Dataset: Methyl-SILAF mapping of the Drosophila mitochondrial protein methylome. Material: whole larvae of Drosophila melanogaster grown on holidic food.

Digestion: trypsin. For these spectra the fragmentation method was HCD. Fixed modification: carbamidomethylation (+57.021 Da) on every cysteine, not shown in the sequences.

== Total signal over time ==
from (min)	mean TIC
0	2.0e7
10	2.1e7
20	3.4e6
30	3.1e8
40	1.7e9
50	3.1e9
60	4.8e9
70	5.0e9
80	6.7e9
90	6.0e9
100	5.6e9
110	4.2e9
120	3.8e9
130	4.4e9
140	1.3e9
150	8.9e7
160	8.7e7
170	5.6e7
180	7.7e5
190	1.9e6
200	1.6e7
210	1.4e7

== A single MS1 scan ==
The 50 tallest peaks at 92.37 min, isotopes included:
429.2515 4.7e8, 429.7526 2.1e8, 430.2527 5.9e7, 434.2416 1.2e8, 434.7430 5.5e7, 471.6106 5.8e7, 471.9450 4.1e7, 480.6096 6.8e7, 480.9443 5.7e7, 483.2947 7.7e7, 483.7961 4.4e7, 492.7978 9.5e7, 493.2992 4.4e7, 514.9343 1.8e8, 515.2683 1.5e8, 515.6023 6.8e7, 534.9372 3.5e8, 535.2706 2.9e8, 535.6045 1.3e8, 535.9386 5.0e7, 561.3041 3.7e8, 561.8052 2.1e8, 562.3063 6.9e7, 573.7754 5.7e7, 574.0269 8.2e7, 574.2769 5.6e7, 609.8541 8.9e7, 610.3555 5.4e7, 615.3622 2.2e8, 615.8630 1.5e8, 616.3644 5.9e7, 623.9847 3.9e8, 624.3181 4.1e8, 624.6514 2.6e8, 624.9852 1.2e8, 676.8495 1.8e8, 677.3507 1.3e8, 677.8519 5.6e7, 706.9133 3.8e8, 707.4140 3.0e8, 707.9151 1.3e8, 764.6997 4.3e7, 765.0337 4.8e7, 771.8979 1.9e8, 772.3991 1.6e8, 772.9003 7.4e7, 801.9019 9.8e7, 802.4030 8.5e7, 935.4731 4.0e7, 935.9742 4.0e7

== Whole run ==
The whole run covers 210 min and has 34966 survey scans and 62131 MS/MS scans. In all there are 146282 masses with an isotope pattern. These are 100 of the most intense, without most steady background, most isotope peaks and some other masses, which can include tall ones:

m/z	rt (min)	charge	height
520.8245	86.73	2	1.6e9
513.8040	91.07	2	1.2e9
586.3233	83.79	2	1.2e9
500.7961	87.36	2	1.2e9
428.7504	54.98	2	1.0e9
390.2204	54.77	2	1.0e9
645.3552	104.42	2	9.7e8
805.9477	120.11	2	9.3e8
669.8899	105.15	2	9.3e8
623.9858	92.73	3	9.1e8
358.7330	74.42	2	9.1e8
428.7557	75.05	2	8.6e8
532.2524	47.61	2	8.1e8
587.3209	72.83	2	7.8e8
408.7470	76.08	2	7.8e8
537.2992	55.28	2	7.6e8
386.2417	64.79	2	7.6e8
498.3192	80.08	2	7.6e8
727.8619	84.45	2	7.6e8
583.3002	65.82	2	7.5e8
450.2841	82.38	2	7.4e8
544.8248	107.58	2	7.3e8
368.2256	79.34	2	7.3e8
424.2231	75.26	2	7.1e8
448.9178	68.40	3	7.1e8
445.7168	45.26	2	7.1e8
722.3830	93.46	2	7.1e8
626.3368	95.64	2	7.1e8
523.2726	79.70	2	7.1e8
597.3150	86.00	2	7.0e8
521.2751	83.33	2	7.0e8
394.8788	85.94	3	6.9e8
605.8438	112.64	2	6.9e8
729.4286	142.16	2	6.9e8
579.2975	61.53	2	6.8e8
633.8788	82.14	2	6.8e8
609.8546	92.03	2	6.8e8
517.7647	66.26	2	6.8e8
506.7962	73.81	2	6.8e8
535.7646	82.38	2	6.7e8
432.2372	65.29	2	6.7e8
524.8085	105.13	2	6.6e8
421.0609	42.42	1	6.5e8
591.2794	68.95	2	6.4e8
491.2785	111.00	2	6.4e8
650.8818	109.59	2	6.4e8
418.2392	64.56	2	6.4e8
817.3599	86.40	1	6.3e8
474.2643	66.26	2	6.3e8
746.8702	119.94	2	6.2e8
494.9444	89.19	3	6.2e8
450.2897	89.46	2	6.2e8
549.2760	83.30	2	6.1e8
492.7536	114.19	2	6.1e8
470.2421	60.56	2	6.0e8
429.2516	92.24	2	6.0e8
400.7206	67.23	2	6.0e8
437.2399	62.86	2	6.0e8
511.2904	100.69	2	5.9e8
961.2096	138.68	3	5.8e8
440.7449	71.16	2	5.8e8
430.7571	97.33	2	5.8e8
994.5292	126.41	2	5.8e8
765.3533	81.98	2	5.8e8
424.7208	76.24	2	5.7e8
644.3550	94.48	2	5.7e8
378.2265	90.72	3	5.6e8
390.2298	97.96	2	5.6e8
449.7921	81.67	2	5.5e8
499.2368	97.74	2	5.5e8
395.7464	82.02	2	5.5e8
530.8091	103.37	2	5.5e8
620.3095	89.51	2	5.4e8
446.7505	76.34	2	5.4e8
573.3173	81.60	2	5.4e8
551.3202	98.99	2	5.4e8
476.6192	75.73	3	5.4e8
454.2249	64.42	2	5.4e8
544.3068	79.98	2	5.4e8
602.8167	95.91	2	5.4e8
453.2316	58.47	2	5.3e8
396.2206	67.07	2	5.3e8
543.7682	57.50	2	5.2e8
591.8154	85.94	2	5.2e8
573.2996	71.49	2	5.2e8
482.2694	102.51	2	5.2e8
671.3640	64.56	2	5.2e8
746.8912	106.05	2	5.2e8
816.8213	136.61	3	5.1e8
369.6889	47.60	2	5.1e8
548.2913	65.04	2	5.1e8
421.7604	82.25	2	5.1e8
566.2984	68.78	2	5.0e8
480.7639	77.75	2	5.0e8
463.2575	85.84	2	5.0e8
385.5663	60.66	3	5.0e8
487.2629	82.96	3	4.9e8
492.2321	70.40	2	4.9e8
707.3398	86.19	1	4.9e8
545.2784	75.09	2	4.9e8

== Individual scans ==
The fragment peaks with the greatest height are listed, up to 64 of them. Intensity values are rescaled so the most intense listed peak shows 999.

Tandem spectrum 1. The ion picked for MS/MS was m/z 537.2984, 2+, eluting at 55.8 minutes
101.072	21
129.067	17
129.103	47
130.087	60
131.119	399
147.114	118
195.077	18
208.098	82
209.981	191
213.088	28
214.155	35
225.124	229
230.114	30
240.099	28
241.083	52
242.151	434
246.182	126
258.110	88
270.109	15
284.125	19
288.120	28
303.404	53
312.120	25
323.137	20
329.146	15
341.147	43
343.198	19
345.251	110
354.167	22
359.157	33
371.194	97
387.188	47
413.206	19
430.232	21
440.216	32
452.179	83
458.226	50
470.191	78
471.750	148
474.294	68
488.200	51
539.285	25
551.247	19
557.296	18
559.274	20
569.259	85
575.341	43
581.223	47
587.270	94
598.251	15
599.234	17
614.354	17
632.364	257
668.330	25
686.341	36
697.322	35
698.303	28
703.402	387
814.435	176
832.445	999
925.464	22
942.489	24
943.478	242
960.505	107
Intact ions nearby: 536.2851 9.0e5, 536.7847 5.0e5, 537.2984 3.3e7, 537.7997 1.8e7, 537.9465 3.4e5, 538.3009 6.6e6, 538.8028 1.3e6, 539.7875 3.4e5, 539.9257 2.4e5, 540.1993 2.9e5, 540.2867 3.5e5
Annotated peaks: y1 = 147.114; y2 = 246.182; y3 = 345.251; y4 = 474.294; y5 = 575.341; y6 = 632.364; y7 = 703.402; y8 = 832.445; y9 = 960.505; b2 = 242.151; b3 = 371.194; y1-H2O = 129.103; y1-NH3 = 130.087; y6-H2O = 614.354; y8-H2O = 814.435; y9-H2O = 942.489; y9-NH3 = 943.478; y9-H2O++ = 471.750; b2-NH3 = 225.124; b3-NH3 = 354.167; a2 = 214.155; a3 = 343.198; internal-AG = 129.067; internal-AGT = 230.114; internal-QE-H2O = 240.099; internal-QE = 258.110; internal-GTE-H2O = 270.109; internal-GTE = 288.120; internal-QEA = 329.146; internal-EAGT = 359.157; internal-GTEV = 387.188; immonium Q = 101.072
Potential peptides:
#1 IQEAGTEVVK	99%

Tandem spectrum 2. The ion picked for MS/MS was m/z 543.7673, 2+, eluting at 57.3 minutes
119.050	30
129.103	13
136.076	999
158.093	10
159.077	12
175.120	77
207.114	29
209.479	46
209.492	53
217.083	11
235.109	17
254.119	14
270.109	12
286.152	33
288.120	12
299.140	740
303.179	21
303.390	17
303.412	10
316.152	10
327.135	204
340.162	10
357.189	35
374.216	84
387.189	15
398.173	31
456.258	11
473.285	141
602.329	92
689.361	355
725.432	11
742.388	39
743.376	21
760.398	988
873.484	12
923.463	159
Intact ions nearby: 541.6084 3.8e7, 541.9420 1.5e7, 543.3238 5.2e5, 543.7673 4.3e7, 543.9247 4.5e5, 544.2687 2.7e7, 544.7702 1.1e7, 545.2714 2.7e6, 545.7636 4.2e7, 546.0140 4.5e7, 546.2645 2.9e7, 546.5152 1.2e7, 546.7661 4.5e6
Annotated peaks: y1 = 175.120; y2 = 303.179; y3 = 374.216; y4 = 473.285; y5 = 602.329; y6 = 689.361; y7 = 760.398; y8 = 923.463; b2 = 327.135; b3 = 398.173; y1-NH3 = 158.093; y2-NH3 = 286.152; y3-NH3 = 357.189; y4-NH3 = 456.258; y7-H2O = 742.388; y7-NH3 = 743.376; a2 = 299.140; internal-AS = 159.077; internal-YA-CO = 207.114; internal-SE = 217.083; internal-YA = 235.109; internal-ASE-H2O = 270.109; internal-ASE = 288.120; internal-SEV = 316.152; internal-ASEV = 387.189; immonium Y = 136.076
Potential peptides:
#1 YYASEVAQR	99%

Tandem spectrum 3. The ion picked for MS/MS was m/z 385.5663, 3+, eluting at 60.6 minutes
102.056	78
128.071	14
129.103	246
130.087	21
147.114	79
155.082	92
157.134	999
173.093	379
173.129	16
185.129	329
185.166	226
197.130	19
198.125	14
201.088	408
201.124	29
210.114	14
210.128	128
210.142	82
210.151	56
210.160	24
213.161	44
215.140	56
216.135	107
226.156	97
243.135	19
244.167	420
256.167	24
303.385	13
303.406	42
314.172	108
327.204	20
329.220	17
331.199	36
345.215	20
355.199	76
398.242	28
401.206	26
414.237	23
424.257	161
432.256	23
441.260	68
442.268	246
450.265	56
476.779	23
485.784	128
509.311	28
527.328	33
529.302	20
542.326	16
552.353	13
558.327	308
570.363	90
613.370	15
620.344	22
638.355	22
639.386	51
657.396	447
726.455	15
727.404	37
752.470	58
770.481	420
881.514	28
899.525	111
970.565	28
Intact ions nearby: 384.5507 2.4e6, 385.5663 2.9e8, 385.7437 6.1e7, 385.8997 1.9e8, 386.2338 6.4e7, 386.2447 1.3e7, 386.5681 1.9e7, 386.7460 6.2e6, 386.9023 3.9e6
Annotated peaks: y1 = 147.114; y2 = 244.167; y3 = 345.215; y4 = 442.268; y5 = 570.363; y6 = 657.396; y7 = 770.481; y8 = 899.525; y8++ = 450.265; y9 = 970.565; y9++ = 485.784; y10++ = 542.326; b2 = 185.129; b3 = 256.167; y1-H2O = 129.103; y1-NH3 = 130.087; y2-H2O = 226.156; y3-H2O = 327.204; y4-H2O = 424.257; y5-H2O = 552.353; y6-H2O = 639.386; y7-H2O = 752.470; y8-H2O = 881.514; y8-H2O++ = 441.260; y9-H2O++ = 476.779; a2 = 157.134; internal-AE-CO = 173.093; internal-LS-CO = 173.129; internal-SK-H2O = 198.125; internal-AE = 201.088; internal-LS = 201.124; internal-EL-CO = 215.140; internal-SK = 216.135; internal-EL = 243.135; internal-LAE = 314.172; internal-LSK = 329.220; internal-AELS = 401.206; internal-SKPT = 414.237; immonium E = 102.056
Potential peptides:
#1 ALAELSKPTPK	99%

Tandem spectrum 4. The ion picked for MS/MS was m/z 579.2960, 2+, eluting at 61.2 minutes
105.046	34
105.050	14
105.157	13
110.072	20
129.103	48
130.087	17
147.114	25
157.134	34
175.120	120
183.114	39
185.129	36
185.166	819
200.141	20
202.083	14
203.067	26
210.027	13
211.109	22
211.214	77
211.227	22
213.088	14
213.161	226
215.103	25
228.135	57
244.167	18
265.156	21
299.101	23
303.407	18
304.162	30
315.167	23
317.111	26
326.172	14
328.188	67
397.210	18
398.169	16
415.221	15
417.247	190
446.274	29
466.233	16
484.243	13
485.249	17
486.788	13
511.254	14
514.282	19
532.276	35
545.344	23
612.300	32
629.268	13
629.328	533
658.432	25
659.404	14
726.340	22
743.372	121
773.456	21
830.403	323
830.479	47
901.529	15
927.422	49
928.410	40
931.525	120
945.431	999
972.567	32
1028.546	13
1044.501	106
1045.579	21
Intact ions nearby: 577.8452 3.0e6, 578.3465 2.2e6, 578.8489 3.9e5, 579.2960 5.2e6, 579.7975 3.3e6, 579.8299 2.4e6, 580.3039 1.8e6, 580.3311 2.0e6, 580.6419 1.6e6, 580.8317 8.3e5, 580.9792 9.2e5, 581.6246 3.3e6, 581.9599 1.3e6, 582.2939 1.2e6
Annotated peaks: y1 = 175.120; y2 = 304.162; y3 = 417.247; y4 = 532.276; y5 = 629.328; y5++ = 315.167; y6 = 743.372; y7 = 830.403; y8 = 945.431; y9 = 1044.501; b2 = 213.161; b3 = 328.188; b4 = 415.221; y5-NH3 = 612.300; y6-NH3 = 726.340; y8-H2O = 927.422; y8-NH3 = 928.410; b4-H2O = 397.210; b5-H2O = 511.254; a2 = 185.166; internal-SN = 202.083; internal-DS = 203.067; internal-PD = 213.088; internal-VD = 215.103; internal-DSN-H2O = 299.101; internal-DSN = 317.111; internal-PDI = 326.172
Potential peptides:
#1 LVDSNPDIER	99%
Likely also present: INTGDLVNGKK, charge 2, m/z 579.83; its peaks: y1 = 147.114; b2 = 228.135; y4 = 446.274; y5 = 545.344; y6 = 658.432; y7 = 773.456; y8 = 830.479; y9 = 931.525

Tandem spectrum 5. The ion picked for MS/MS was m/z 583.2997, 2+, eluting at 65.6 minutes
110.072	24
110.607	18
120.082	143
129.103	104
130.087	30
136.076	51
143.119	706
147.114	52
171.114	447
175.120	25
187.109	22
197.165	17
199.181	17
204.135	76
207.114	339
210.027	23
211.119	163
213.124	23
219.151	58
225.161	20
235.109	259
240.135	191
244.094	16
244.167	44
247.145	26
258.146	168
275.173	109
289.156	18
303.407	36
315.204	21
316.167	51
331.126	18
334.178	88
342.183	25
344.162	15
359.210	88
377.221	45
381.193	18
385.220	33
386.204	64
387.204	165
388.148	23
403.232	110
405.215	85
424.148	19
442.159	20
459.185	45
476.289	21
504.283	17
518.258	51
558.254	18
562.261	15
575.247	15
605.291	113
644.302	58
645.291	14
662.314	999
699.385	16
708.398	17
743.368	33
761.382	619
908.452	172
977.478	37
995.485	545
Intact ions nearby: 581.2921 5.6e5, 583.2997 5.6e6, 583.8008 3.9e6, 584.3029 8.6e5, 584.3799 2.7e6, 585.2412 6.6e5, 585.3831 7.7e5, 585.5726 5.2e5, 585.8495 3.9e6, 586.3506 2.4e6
Annotated peaks: y1 = 147.114; y2 = 204.135; y3 = 275.173; y4 = 403.232; y5 = 518.258; y6 = 605.291; y7 = 662.314; y8 = 761.382; y8++ = 381.193; y9 = 908.452; y10 = 995.485; b2 = 171.114; b3 = 258.146; b4 = 405.215; b5 = 504.283; y1-H2O = 129.103; y1-NH3 = 130.087; y2-NH3 = 187.109; y4-H2O = 385.220; y4-NH3 = 386.204; y7-H2O = 644.302; y7-NH3 = 645.291; y8-H2O = 743.368; y10-H2O = 977.478; b3-H2O = 240.135; b4-H2O = 387.204; a2 = 143.119; a4 = 377.221; a5 = 476.289; internal-SF-CO = 207.114; internal-FV-CO = 219.151; internal-SF = 235.109; internal-DQ = 244.094; internal-FV = 247.145; internal-VSF-H2O = 316.167; internal-SDQ = 331.126; internal-VSF = 334.178; internal-GSDQ = 388.148; immonium F = 120.082
Potential peptides:
#1 AVSFVGSDQAGK	99%

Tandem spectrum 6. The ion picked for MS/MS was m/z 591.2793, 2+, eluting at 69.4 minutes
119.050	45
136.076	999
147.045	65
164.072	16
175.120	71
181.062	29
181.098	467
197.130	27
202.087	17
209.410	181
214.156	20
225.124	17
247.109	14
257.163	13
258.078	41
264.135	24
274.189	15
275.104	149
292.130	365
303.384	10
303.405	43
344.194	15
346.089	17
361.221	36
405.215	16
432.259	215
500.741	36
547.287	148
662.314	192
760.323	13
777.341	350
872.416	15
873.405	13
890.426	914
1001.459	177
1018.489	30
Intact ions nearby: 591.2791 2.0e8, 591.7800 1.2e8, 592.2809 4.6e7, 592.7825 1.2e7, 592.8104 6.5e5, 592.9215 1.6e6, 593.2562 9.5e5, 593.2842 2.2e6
Annotated peaks: y1 = 175.120; y2 = 274.189; y3 = 361.221; y4 = 432.259; y5 = 547.287; y6 = 662.314; y7 = 777.341; y8 = 890.426; y9 = 1018.489; b2 = 292.130; b3 = 405.215; y2-NH3 = 257.163; y3-NH3 = 344.194; y8-H2O = 872.416; y8-NH3 = 873.405; y9-NH3 = 1001.459; y9-H2O++ = 500.741; b2-NH3 = 275.104; a2 = 264.135; internal-DDD = 346.089; immonium Y = 136.076
Potential peptides:
#1 YQLDDDASVR	99%

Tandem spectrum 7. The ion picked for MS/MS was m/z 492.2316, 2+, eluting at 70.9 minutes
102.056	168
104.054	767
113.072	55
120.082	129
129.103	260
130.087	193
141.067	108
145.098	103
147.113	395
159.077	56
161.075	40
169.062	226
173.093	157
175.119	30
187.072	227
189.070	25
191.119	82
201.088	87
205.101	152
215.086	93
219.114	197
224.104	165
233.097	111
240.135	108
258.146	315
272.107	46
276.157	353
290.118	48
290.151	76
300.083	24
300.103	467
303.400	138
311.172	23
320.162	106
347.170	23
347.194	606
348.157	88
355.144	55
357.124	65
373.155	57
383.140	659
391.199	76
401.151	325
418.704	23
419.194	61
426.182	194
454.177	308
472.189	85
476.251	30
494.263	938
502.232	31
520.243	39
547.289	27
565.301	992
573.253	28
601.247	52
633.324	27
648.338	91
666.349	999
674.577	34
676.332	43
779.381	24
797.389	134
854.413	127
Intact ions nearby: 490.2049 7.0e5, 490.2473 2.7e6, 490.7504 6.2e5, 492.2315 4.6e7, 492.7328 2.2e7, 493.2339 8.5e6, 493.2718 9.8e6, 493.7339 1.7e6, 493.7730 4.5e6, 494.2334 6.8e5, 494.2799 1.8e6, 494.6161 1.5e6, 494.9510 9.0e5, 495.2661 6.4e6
Annotated peaks: y1 = 147.113; y2 = 276.157; y3 = 347.194; y4 = 494.263; y5 = 565.301; y6 = 666.349; y7 = 797.389; y8 = 854.413; b2 = 187.072; y1-H2O = 129.103; y1-NH3 = 130.087; y2-H2O = 258.146; y4-H2O = 476.251; y5-H2O = 547.289; y6-H2O = 648.338; y7-H2O = 779.381; y8-H2O++ = 418.704; y8-NH3++ = 419.194; b2-H2O = 169.062; b3-H2O = 300.103; b4-H2O = 401.151; b5-H2O = 472.189; a1 = 102.056; a2 = 159.077; a3 = 290.118; internal-TA-CO = 145.098; internal-GM-CO = 161.075; internal-TA = 173.093; internal-GM = 189.070; internal-AF-CO = 191.119; internal-AE = 201.088; internal-MT-CO = 205.101; internal-MT-H2O = 215.086; internal-AF = 219.114; internal-MT = 233.097; internal-AFA = 290.151; internal-TAF = 320.162; internal-FAE = 348.157; internal-TAFA = 391.199; immonium M = 104.054; immonium F = 120.082
Potential peptides:
#1 EGMTAFAEK	99%

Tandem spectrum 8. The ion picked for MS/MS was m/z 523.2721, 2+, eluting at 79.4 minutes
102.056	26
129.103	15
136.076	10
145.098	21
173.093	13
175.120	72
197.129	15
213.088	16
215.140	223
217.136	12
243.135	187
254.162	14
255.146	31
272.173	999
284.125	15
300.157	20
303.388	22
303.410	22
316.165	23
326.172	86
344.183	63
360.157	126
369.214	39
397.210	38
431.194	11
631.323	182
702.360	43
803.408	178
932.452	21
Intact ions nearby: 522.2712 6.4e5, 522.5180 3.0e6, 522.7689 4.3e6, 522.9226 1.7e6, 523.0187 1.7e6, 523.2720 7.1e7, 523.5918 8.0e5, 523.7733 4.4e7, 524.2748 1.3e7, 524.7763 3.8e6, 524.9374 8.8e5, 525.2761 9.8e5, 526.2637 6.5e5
Annotated peaks: y1 = 175.120; y2 = 272.173; y5 = 631.323; y5++ = 316.165; y6 = 702.360; y7 = 803.408; y8 = 932.452; b2 = 243.135; b3 = 344.183; y2-H2O = 254.162; y2-NH3 = 255.146; b3-H2O = 326.172; b4-H2O = 397.210; a2 = 215.140; internal-TA-CO = 145.098; internal-TA = 173.093; internal-DP = 213.088; internal-PFD = 360.157; internal-APFD = 431.194; immonium E = 102.056
Potential peptides:
#1 LETAPFDPR	99%

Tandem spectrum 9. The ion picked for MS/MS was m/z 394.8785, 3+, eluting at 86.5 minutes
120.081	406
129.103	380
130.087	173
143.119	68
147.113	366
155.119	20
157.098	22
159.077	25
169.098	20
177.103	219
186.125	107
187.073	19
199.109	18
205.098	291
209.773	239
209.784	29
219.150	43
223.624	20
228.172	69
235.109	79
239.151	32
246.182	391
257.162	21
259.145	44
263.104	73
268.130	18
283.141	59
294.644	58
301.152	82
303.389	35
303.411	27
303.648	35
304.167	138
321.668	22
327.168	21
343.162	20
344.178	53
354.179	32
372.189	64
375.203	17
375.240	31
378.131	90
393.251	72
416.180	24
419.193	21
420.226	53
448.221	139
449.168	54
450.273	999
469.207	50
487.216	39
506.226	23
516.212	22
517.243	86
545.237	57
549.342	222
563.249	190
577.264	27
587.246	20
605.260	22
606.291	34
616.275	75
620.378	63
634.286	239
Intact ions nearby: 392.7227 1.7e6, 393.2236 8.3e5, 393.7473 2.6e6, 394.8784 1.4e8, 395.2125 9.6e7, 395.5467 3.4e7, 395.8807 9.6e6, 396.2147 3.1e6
Annotated peaks: y1 = 147.113; y2 = 246.182; y3 = 393.251; y4 = 450.273; y5 = 549.342; y6 = 620.378; b2 = 186.125; b3 = 301.152; b4 = 448.221; b5 = 563.249; b6 = 634.286; y1-H2O = 129.103; y1-NH3 = 130.087; y2-H2O = 228.172; y3-H2O = 375.240; b2-NH3 = 169.098; b3-H2O = 283.141; b5-H2O = 545.237; b6-H2O = 616.275; a4 = 420.226; a6 = 606.291; internal-VG = 157.098; internal-DA-CO = 159.077; internal-GF-CO = 177.103; internal-DA = 187.073; internal-GF = 205.098; internal-DF-CO = 235.109; internal-DF = 263.104; internal-VGF = 304.167; internal-DAVG = 343.162; internal-AVGF = 375.203; internal-DFD = 378.131; internal-DFDA = 449.168; internal-KDFD = 506.226; immonium F = 120.081
Potential peptides:
#1 GKDFDAVGFVK	99%

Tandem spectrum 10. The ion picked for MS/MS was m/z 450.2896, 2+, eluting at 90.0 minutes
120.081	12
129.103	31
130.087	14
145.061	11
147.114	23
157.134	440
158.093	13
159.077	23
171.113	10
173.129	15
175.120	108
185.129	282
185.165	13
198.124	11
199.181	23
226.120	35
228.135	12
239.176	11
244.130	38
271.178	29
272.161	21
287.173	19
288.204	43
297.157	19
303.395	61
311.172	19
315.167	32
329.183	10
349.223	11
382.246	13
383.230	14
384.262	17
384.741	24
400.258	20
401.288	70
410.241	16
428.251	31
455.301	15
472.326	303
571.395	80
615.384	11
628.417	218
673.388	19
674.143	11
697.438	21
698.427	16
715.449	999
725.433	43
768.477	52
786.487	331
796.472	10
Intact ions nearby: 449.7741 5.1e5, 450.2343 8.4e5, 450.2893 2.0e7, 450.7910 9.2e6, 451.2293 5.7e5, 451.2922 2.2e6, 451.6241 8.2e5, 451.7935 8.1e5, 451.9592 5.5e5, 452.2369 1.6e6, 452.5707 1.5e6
Annotated peaks: y1 = 175.120; y2 = 288.204; y3 = 401.288; y4 = 472.326; y5 = 571.395; y6 = 628.417; y7 = 715.449; y8 = 786.487; b2 = 185.129; b3 = 272.161; b4 = 329.183; b5 = 428.251; y1-NH3 = 158.093; y2-NH3 = 271.178; y3-NH3 = 384.262; y4-NH3 = 455.301; y7-H2O = 697.438; y7-NH3 = 698.427; y7-H2O++ = 349.223; y8-H2O = 768.477; y8-H2O++ = 384.741; b4-H2O = 311.172; b5-H2O = 410.241; a2 = 157.134; a5 = 400.258; internal-SG = 145.061; internal-AS = 159.077; internal-VA = 171.113; internal-SGV-H2O = 226.120; internal-GVA = 228.135; internal-SGV = 244.130; internal-ASGV = 315.167
Potential peptides:
#1 LASGVALLR	99%

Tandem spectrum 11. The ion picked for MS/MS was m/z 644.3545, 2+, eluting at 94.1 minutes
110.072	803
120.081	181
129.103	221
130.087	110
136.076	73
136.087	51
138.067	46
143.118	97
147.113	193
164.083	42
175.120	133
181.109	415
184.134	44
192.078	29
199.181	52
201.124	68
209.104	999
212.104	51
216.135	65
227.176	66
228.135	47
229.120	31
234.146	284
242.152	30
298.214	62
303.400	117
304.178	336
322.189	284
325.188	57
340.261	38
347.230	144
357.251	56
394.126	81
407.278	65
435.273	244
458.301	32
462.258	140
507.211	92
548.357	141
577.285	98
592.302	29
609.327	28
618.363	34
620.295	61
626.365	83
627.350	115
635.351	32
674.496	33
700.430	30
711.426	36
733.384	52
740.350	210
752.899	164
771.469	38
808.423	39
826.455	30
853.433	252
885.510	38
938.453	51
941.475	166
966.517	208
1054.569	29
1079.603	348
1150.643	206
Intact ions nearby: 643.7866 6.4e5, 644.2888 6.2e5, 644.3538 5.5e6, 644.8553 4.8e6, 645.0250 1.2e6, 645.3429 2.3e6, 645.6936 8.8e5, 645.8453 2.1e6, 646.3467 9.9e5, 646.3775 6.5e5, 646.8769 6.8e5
Annotated peaks: y1 = 147.113; y2 = 234.146; y3 = 347.230; y4 = 462.258; y5 = 577.285; y6 = 740.350; y7 = 853.433; y8 = 966.517; y9 = 1079.603; y10 = 1150.643; b2 = 209.104; b3 = 322.189; b4 = 435.273; b5 = 548.357; b6 = 711.426; b7 = 826.455; b8 = 941.475; b9 = 1054.569; y1-H2O = 129.103; y1-NH3 = 130.087; y2-H2O = 216.135; b3-H2O = 304.178; a2 = 181.109; a4 = 407.278; prec-H2O++ = 635.351; internal-LI-CO = 199.181; internal-LS = 201.124; internal-LI = 227.176; internal-DL = 229.120; internal-ALI = 298.214; internal-LII = 340.261; internal-YDD = 394.126; internal-IYDD = 507.211; immonium H = 110.072; immonium Y = 136.076
Potential peptides:
#1 HALIIYDDLSK	99%

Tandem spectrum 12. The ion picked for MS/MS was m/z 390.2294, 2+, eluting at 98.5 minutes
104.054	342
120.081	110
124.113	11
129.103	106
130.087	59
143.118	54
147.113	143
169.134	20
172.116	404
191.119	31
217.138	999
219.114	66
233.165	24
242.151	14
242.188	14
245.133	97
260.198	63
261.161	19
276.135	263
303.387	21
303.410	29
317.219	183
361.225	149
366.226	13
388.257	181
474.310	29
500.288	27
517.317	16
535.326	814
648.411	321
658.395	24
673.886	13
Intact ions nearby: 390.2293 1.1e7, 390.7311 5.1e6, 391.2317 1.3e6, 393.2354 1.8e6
Annotated peaks: y1 = 147.113; y2 = 260.198; y3 = 317.219; y4 = 388.257; y5 = 535.326; y6 = 648.411; b2 = 245.133; y1-H2O = 129.103; y1-NH3 = 130.087; y2-H2O = 242.188; a2 = 217.138; internal-FA-CO = 191.119; internal-FA = 219.114; internal-IF-CO = 233.165; internal-AGL = 242.151; internal-IF = 261.161; internal-FAG = 276.135; immonium M = 104.054; immonium F = 120.081
Potential peptides:
#1 MIFAGLK	99%

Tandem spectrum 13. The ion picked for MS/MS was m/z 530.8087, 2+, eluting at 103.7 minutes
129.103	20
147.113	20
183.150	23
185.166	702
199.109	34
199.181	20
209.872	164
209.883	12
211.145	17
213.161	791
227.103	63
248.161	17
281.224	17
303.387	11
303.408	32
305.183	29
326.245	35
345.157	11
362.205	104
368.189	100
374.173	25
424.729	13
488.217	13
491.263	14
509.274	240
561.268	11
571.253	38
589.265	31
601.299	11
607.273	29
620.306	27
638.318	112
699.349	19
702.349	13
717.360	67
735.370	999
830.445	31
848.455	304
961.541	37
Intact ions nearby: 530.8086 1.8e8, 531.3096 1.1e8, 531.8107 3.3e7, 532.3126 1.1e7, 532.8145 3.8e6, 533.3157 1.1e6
Annotated peaks: y1 = 147.113; y2 = 248.161; y3 = 305.183; y4 = 362.205; y5 = 509.274; y6 = 638.318; y7 = 735.370; y7++ = 368.189; y8 = 848.455; y8++ = 424.729; y9 = 961.541; b2 = 213.161; b3 = 326.245; y1-H2O = 129.103; y5-H2O = 491.263; y6-H2O = 620.306; y7-H2O = 717.360; y8-H2O = 830.445; a2 = 185.166; internal-LP-CO = 183.150; internal-PE-CO = 199.109; internal-LP = 211.145; internal-PE = 227.103; internal-PEF = 374.173; internal-PEFGG = 488.217; internal-PEFGGT = 589.265
Potential peptides:
#1 VLLPEFGGTK	99%

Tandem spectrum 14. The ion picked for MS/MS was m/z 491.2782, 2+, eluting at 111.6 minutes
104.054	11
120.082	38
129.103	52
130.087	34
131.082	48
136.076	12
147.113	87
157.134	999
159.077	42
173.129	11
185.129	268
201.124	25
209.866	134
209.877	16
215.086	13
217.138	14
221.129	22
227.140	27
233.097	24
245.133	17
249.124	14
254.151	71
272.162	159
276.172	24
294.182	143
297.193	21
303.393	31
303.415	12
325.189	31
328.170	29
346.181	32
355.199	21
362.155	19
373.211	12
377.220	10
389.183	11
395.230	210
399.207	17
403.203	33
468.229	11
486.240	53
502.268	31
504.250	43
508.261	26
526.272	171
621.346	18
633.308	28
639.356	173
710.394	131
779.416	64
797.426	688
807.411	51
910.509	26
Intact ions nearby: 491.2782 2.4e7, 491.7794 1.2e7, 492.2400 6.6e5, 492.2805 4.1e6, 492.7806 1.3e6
Annotated peaks: y1 = 147.113; y2 = 294.182; y3 = 395.230; y4 = 526.272; y5 = 639.356; y6 = 710.394; y7 = 797.426; y8 = 910.509; b2 = 185.129; b3 = 272.162; y1-H2O = 129.103; y1-NH3 = 130.087; y2-H2O = 276.172; y3-H2O = 377.220; y4-H2O = 508.261; y5-H2O = 621.346; y7-H2O = 779.416; b3-H2O = 254.151; b4-H2O = 325.189; a2 = 157.134; internal-SA-CO = 131.082; internal-SA = 159.077; internal-LS-CO = 173.129; internal-LS = 201.124; internal-MT-H2O = 215.086; internal-LM-CO = 217.138; internal-TF-CO = 221.129; internal-MT = 233.097; internal-LM = 245.133; internal-TF = 249.124; internal-LMT-H2O = 328.170; internal-LMT = 346.181; internal-SALM = 403.203; immonium M = 104.054; immonium F = 120.082
Potential peptides:
#1 ALSALMTFK	99%

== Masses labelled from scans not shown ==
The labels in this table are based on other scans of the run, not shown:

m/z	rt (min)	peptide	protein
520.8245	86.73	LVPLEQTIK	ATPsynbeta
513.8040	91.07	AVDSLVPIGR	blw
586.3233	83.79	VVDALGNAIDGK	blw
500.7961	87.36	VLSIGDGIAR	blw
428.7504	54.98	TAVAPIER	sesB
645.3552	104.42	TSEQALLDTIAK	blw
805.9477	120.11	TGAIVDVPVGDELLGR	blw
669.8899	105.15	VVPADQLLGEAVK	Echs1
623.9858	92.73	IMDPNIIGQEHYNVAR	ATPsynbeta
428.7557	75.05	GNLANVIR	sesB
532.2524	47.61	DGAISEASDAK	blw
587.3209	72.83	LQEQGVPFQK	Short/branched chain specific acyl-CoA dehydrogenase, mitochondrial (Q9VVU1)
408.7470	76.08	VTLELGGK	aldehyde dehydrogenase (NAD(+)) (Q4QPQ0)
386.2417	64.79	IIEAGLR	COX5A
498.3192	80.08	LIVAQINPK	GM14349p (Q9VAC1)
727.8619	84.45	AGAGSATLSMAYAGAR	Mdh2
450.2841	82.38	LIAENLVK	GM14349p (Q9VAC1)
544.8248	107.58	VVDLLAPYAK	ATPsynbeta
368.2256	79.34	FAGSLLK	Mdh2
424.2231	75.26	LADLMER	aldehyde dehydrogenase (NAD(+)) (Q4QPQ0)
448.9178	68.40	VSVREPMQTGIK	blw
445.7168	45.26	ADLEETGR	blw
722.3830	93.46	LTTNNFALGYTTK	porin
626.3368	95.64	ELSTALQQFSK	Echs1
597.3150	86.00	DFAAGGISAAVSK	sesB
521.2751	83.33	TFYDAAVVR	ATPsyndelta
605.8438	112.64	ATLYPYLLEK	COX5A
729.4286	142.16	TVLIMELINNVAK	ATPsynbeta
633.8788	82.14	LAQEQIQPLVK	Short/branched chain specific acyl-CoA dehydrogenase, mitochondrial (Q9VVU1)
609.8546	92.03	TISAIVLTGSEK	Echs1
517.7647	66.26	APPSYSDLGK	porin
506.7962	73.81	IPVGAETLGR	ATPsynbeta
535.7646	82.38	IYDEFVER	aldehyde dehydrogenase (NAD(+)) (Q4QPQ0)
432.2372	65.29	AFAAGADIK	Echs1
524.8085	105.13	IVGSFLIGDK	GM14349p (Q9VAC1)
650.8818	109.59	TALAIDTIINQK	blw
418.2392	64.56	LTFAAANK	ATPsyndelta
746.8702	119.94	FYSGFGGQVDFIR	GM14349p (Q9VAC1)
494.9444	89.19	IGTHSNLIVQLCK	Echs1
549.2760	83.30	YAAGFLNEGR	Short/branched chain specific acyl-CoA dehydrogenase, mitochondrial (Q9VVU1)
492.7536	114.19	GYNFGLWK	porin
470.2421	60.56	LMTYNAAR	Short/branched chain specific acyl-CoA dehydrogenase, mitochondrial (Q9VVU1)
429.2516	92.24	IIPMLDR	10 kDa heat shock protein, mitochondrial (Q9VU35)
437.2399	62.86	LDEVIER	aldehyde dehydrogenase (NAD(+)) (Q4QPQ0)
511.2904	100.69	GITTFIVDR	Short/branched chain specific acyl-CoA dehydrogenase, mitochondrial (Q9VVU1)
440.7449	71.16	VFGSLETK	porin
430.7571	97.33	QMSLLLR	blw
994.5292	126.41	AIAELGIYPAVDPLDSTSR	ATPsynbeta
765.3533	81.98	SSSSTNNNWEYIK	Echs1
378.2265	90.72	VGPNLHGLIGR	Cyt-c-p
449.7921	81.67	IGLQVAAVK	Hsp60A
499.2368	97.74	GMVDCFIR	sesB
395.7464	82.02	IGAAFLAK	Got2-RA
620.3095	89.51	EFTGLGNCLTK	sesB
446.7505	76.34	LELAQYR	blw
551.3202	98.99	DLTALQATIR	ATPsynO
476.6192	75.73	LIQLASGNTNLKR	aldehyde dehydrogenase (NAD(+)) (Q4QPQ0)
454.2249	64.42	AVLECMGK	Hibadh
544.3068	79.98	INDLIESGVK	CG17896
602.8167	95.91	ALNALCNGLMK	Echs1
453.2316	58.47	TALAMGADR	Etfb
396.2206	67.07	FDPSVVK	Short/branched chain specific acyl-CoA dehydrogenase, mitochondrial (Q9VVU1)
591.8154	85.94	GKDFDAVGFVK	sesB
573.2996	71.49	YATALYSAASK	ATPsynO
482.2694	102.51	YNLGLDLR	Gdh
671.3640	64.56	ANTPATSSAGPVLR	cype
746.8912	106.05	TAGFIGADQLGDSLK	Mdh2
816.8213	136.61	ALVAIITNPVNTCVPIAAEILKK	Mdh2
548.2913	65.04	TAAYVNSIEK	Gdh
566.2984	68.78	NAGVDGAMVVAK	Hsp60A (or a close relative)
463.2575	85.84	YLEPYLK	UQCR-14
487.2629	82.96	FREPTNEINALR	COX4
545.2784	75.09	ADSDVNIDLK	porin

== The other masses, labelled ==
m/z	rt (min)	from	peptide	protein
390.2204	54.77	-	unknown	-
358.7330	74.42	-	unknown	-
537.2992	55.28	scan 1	IQEAGTEVVK	Mdh2
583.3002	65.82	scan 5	AVSFVGSDQAGK	CG17896
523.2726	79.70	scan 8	LETAPFDPR	Cytochrome c oxidase subunit 6B1 (C1C592)
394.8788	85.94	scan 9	GKDFDAVGFVK	sesB
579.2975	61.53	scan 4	LVDSNPDIER	ATPsynCF6
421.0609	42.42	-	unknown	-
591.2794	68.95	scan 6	YQLDDDASVR	porin
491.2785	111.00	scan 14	ALSALMTFK	Gdh
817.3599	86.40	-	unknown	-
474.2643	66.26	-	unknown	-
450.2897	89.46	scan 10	LASGVALLR	Hsp60A
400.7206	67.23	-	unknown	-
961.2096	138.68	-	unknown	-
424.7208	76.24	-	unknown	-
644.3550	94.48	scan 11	HALIIYDDLSK	blw
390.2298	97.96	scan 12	MIFAGLK	Cyt-c-p
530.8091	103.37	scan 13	VLLPEFGGTK	10 kDa heat shock protein, mitochondrial (Q9VU35)
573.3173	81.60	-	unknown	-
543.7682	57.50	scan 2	YYASEVAQR	Short/branched chain specific acyl-CoA dehydrogenase, mitochondrial (Q9VVU1)
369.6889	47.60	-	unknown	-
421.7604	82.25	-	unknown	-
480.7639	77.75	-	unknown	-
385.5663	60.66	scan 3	ALAELSKPTPK	ATPsynE
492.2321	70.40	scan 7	EGMTAFAEK	Echs1
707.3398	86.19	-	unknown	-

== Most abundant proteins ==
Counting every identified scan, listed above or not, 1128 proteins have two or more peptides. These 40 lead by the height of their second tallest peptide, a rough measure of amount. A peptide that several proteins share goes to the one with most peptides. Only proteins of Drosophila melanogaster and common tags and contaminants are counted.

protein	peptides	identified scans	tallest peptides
ATP synthase subunit beta, mitochondrial (ATPsynbeta, Q05825)	102	366	1.6e9 1.4e9 9.1e8
ATP synthase subunit alpha, mitochondrial (blw, P35381)	96	401	1.2e9 1.2e9 1.2e9
ADP,ATP carrier protein (sesB, Q26365)	56	139	1.0e9 8.6e8 7.0e8
Malate dehydrogenase, mitochondrial (Mdh2, Q9VEB1)	63	182	7.6e8 7.6e8 7.3e8
GM14349p (anon-WO0153538.36, Q9VAC1)	61	140	7.6e8 7.4e8 6.6e8
Probable enoyl-CoA hydratase, mitochondrial (Echs1, Q7JR58)	77	237	9.3e8 7.1e8 6.8e8
aldehyde dehydrogenase (NAD(+)) (Q4QPQ0)	79	202	7.8e8 7.1e8 6.7e8
Cytochrome c oxidase subunit 5A, mitochondrial (COX5A, Q94514)	18	74	7.6e8 6.9e8 3.4e8
Short/branched chain specific acyl-CoA dehydrogenase, mitochondrial (GH07925p, Q9VVU1)	77	236	7.8e8 6.8e8 6.1e8
Voltage-dependent anion-selective channel (porin, Q94920)	61	213	7.1e8 6.8e8 6.4e8
ATP synthase F(1) complex subunit delta, mitochondrial (ATPsyndelta, Q9W2X6)	23	60	7.0e8 6.4e8 3.6e8
Cytochrome c-2 (Cyt-c-p, P84029)	22	61	5.6e8 5.6e8 3.7e8
Heat shock protein 60A (Hsp60A, O02649)	88	220	6.2e8 5.5e8 5.0e8
10 kDa heat shock protein, mitochondrial (Dmel\CG11267, Q9VU35)	13	41	6.0e8 5.5e8 5.1e8
Probable methylmalonate-semialdehyde/malonate-semialdehyde dehydrogenase [acylating], mitochondrial (CG17896, Q7KW39)	60	142	7.5e8 5.4e8 4.2e8
Glutamate dehydrogenase, mitochondrial (Gdh, P54385)	94	242	6.4e8 5.2e8 5.1e8
ATP synthase subunit O, mitochondrial (ATPsynO, Q24439)	37	101	5.4e8 5.2e8 4.8e8
Electron transfer flavoprotein subunit beta (Etfb, Q8MR58)	35	94	5.3e8 4.9e8 4.9e8
ATP synthase subunit d, mitochondrial (ATPsynD, Q24251)	27	101	4.8e8 4.8e8 4.0e8
AT02348p (UQCR-C2, Q9VV75)	66	133	4.8e8 4.6e8 3.5e8
Aspartate aminotransferase (Got2-RA, H5V866)	56	114	5.5e8 4.6e8 4.4e8
Cytochrome c oxidase subunit 4 (COX4, Q9VIQ8)	14	38	4.9e8 4.6e8 3.1e8
Probable citrate synthase, mitochondrial (Cs1, Q9W401)	45	125	4.5e8 4.5e8 3.9e8
Cytochrome c oxidase subunit 6B1 (CG14235-RA, C1C592)	13	48	7.1e8 4.4e8 2.5e8
3-hydroxyisobutyrate dehydrogenase, mitochondrial (Hibadh, Q9V8M5)	52	143	5.4e8 4.3e8 3.9e8
3-hydroxyacyl-CoA dehydrogenase type-2 (scu, O18404)	32	74	4.7e8 4.3e8 4.2e8
Mitochondrial-processing peptidase subunit beta (UQCR-C1, Q9VFF0)	47	121	4.1e8 4.0e8 3.6e8
Aconitate hydratase, mitochondrial (mAcon1, Q9VIE8)	104	223	4.4e8 3.9e8 3.7e8
HL08109p (Acaa, Q9VL70)	49	112	4.2e8 3.9e8 3.8e8
Cyclope, isoform A (cype, Q9VMS1)	16	24	5.2e8 3.9e8 2.4e8
LD07532p (wal, Q7KLW5)	43	100	4.6e8 3.8e8 3.7e8
Cytochrome c oxidase subunit 7A, mitochondrial (COX7A, Q9VHS2)	20	45	3.9e8 3.7e8 1.5e8
GEO09626p1 (ND-MLRQ, Q8SYJ2)	13	34	4.0e8 3.7e8 2.6e8
ATP synthase subunit gamma, mitochondrial (ATPsyngamma, O01666)	32	85	3.7e8 3.6e8 3.5e8
Pyruvate carboxylase (Pcb, Q0E9E2)	126	261	4.7e8 3.5e8 3.1e8
dihydrolipoyllysine-residue acetyltransferase (Dlat, Q9VM14)	44	79	3.9e8 3.5e8 3.3e8
Succinyl-CoA:3-ketoacid-coenzyme A transferase, mitochondrial (Scot, Q9W058)	51	111	4.0e8 3.2e8 3.2e8
Phosphate carrier protein, mitochondrial (Mpcp2, Q9XZE4)	30	56	3.7e8 3.2e8 2.4e8
ATP synthase-coupling factor 6, mitochondrial (ATPsynCF6, Q24407)	17	47	6.8e8 3.2e8 2.7e8
Cytochrome b-c1 complex subunit 7 (UQCR-14, Q9VXI6)	20	45	5.0e8 3.2e8 1.4e8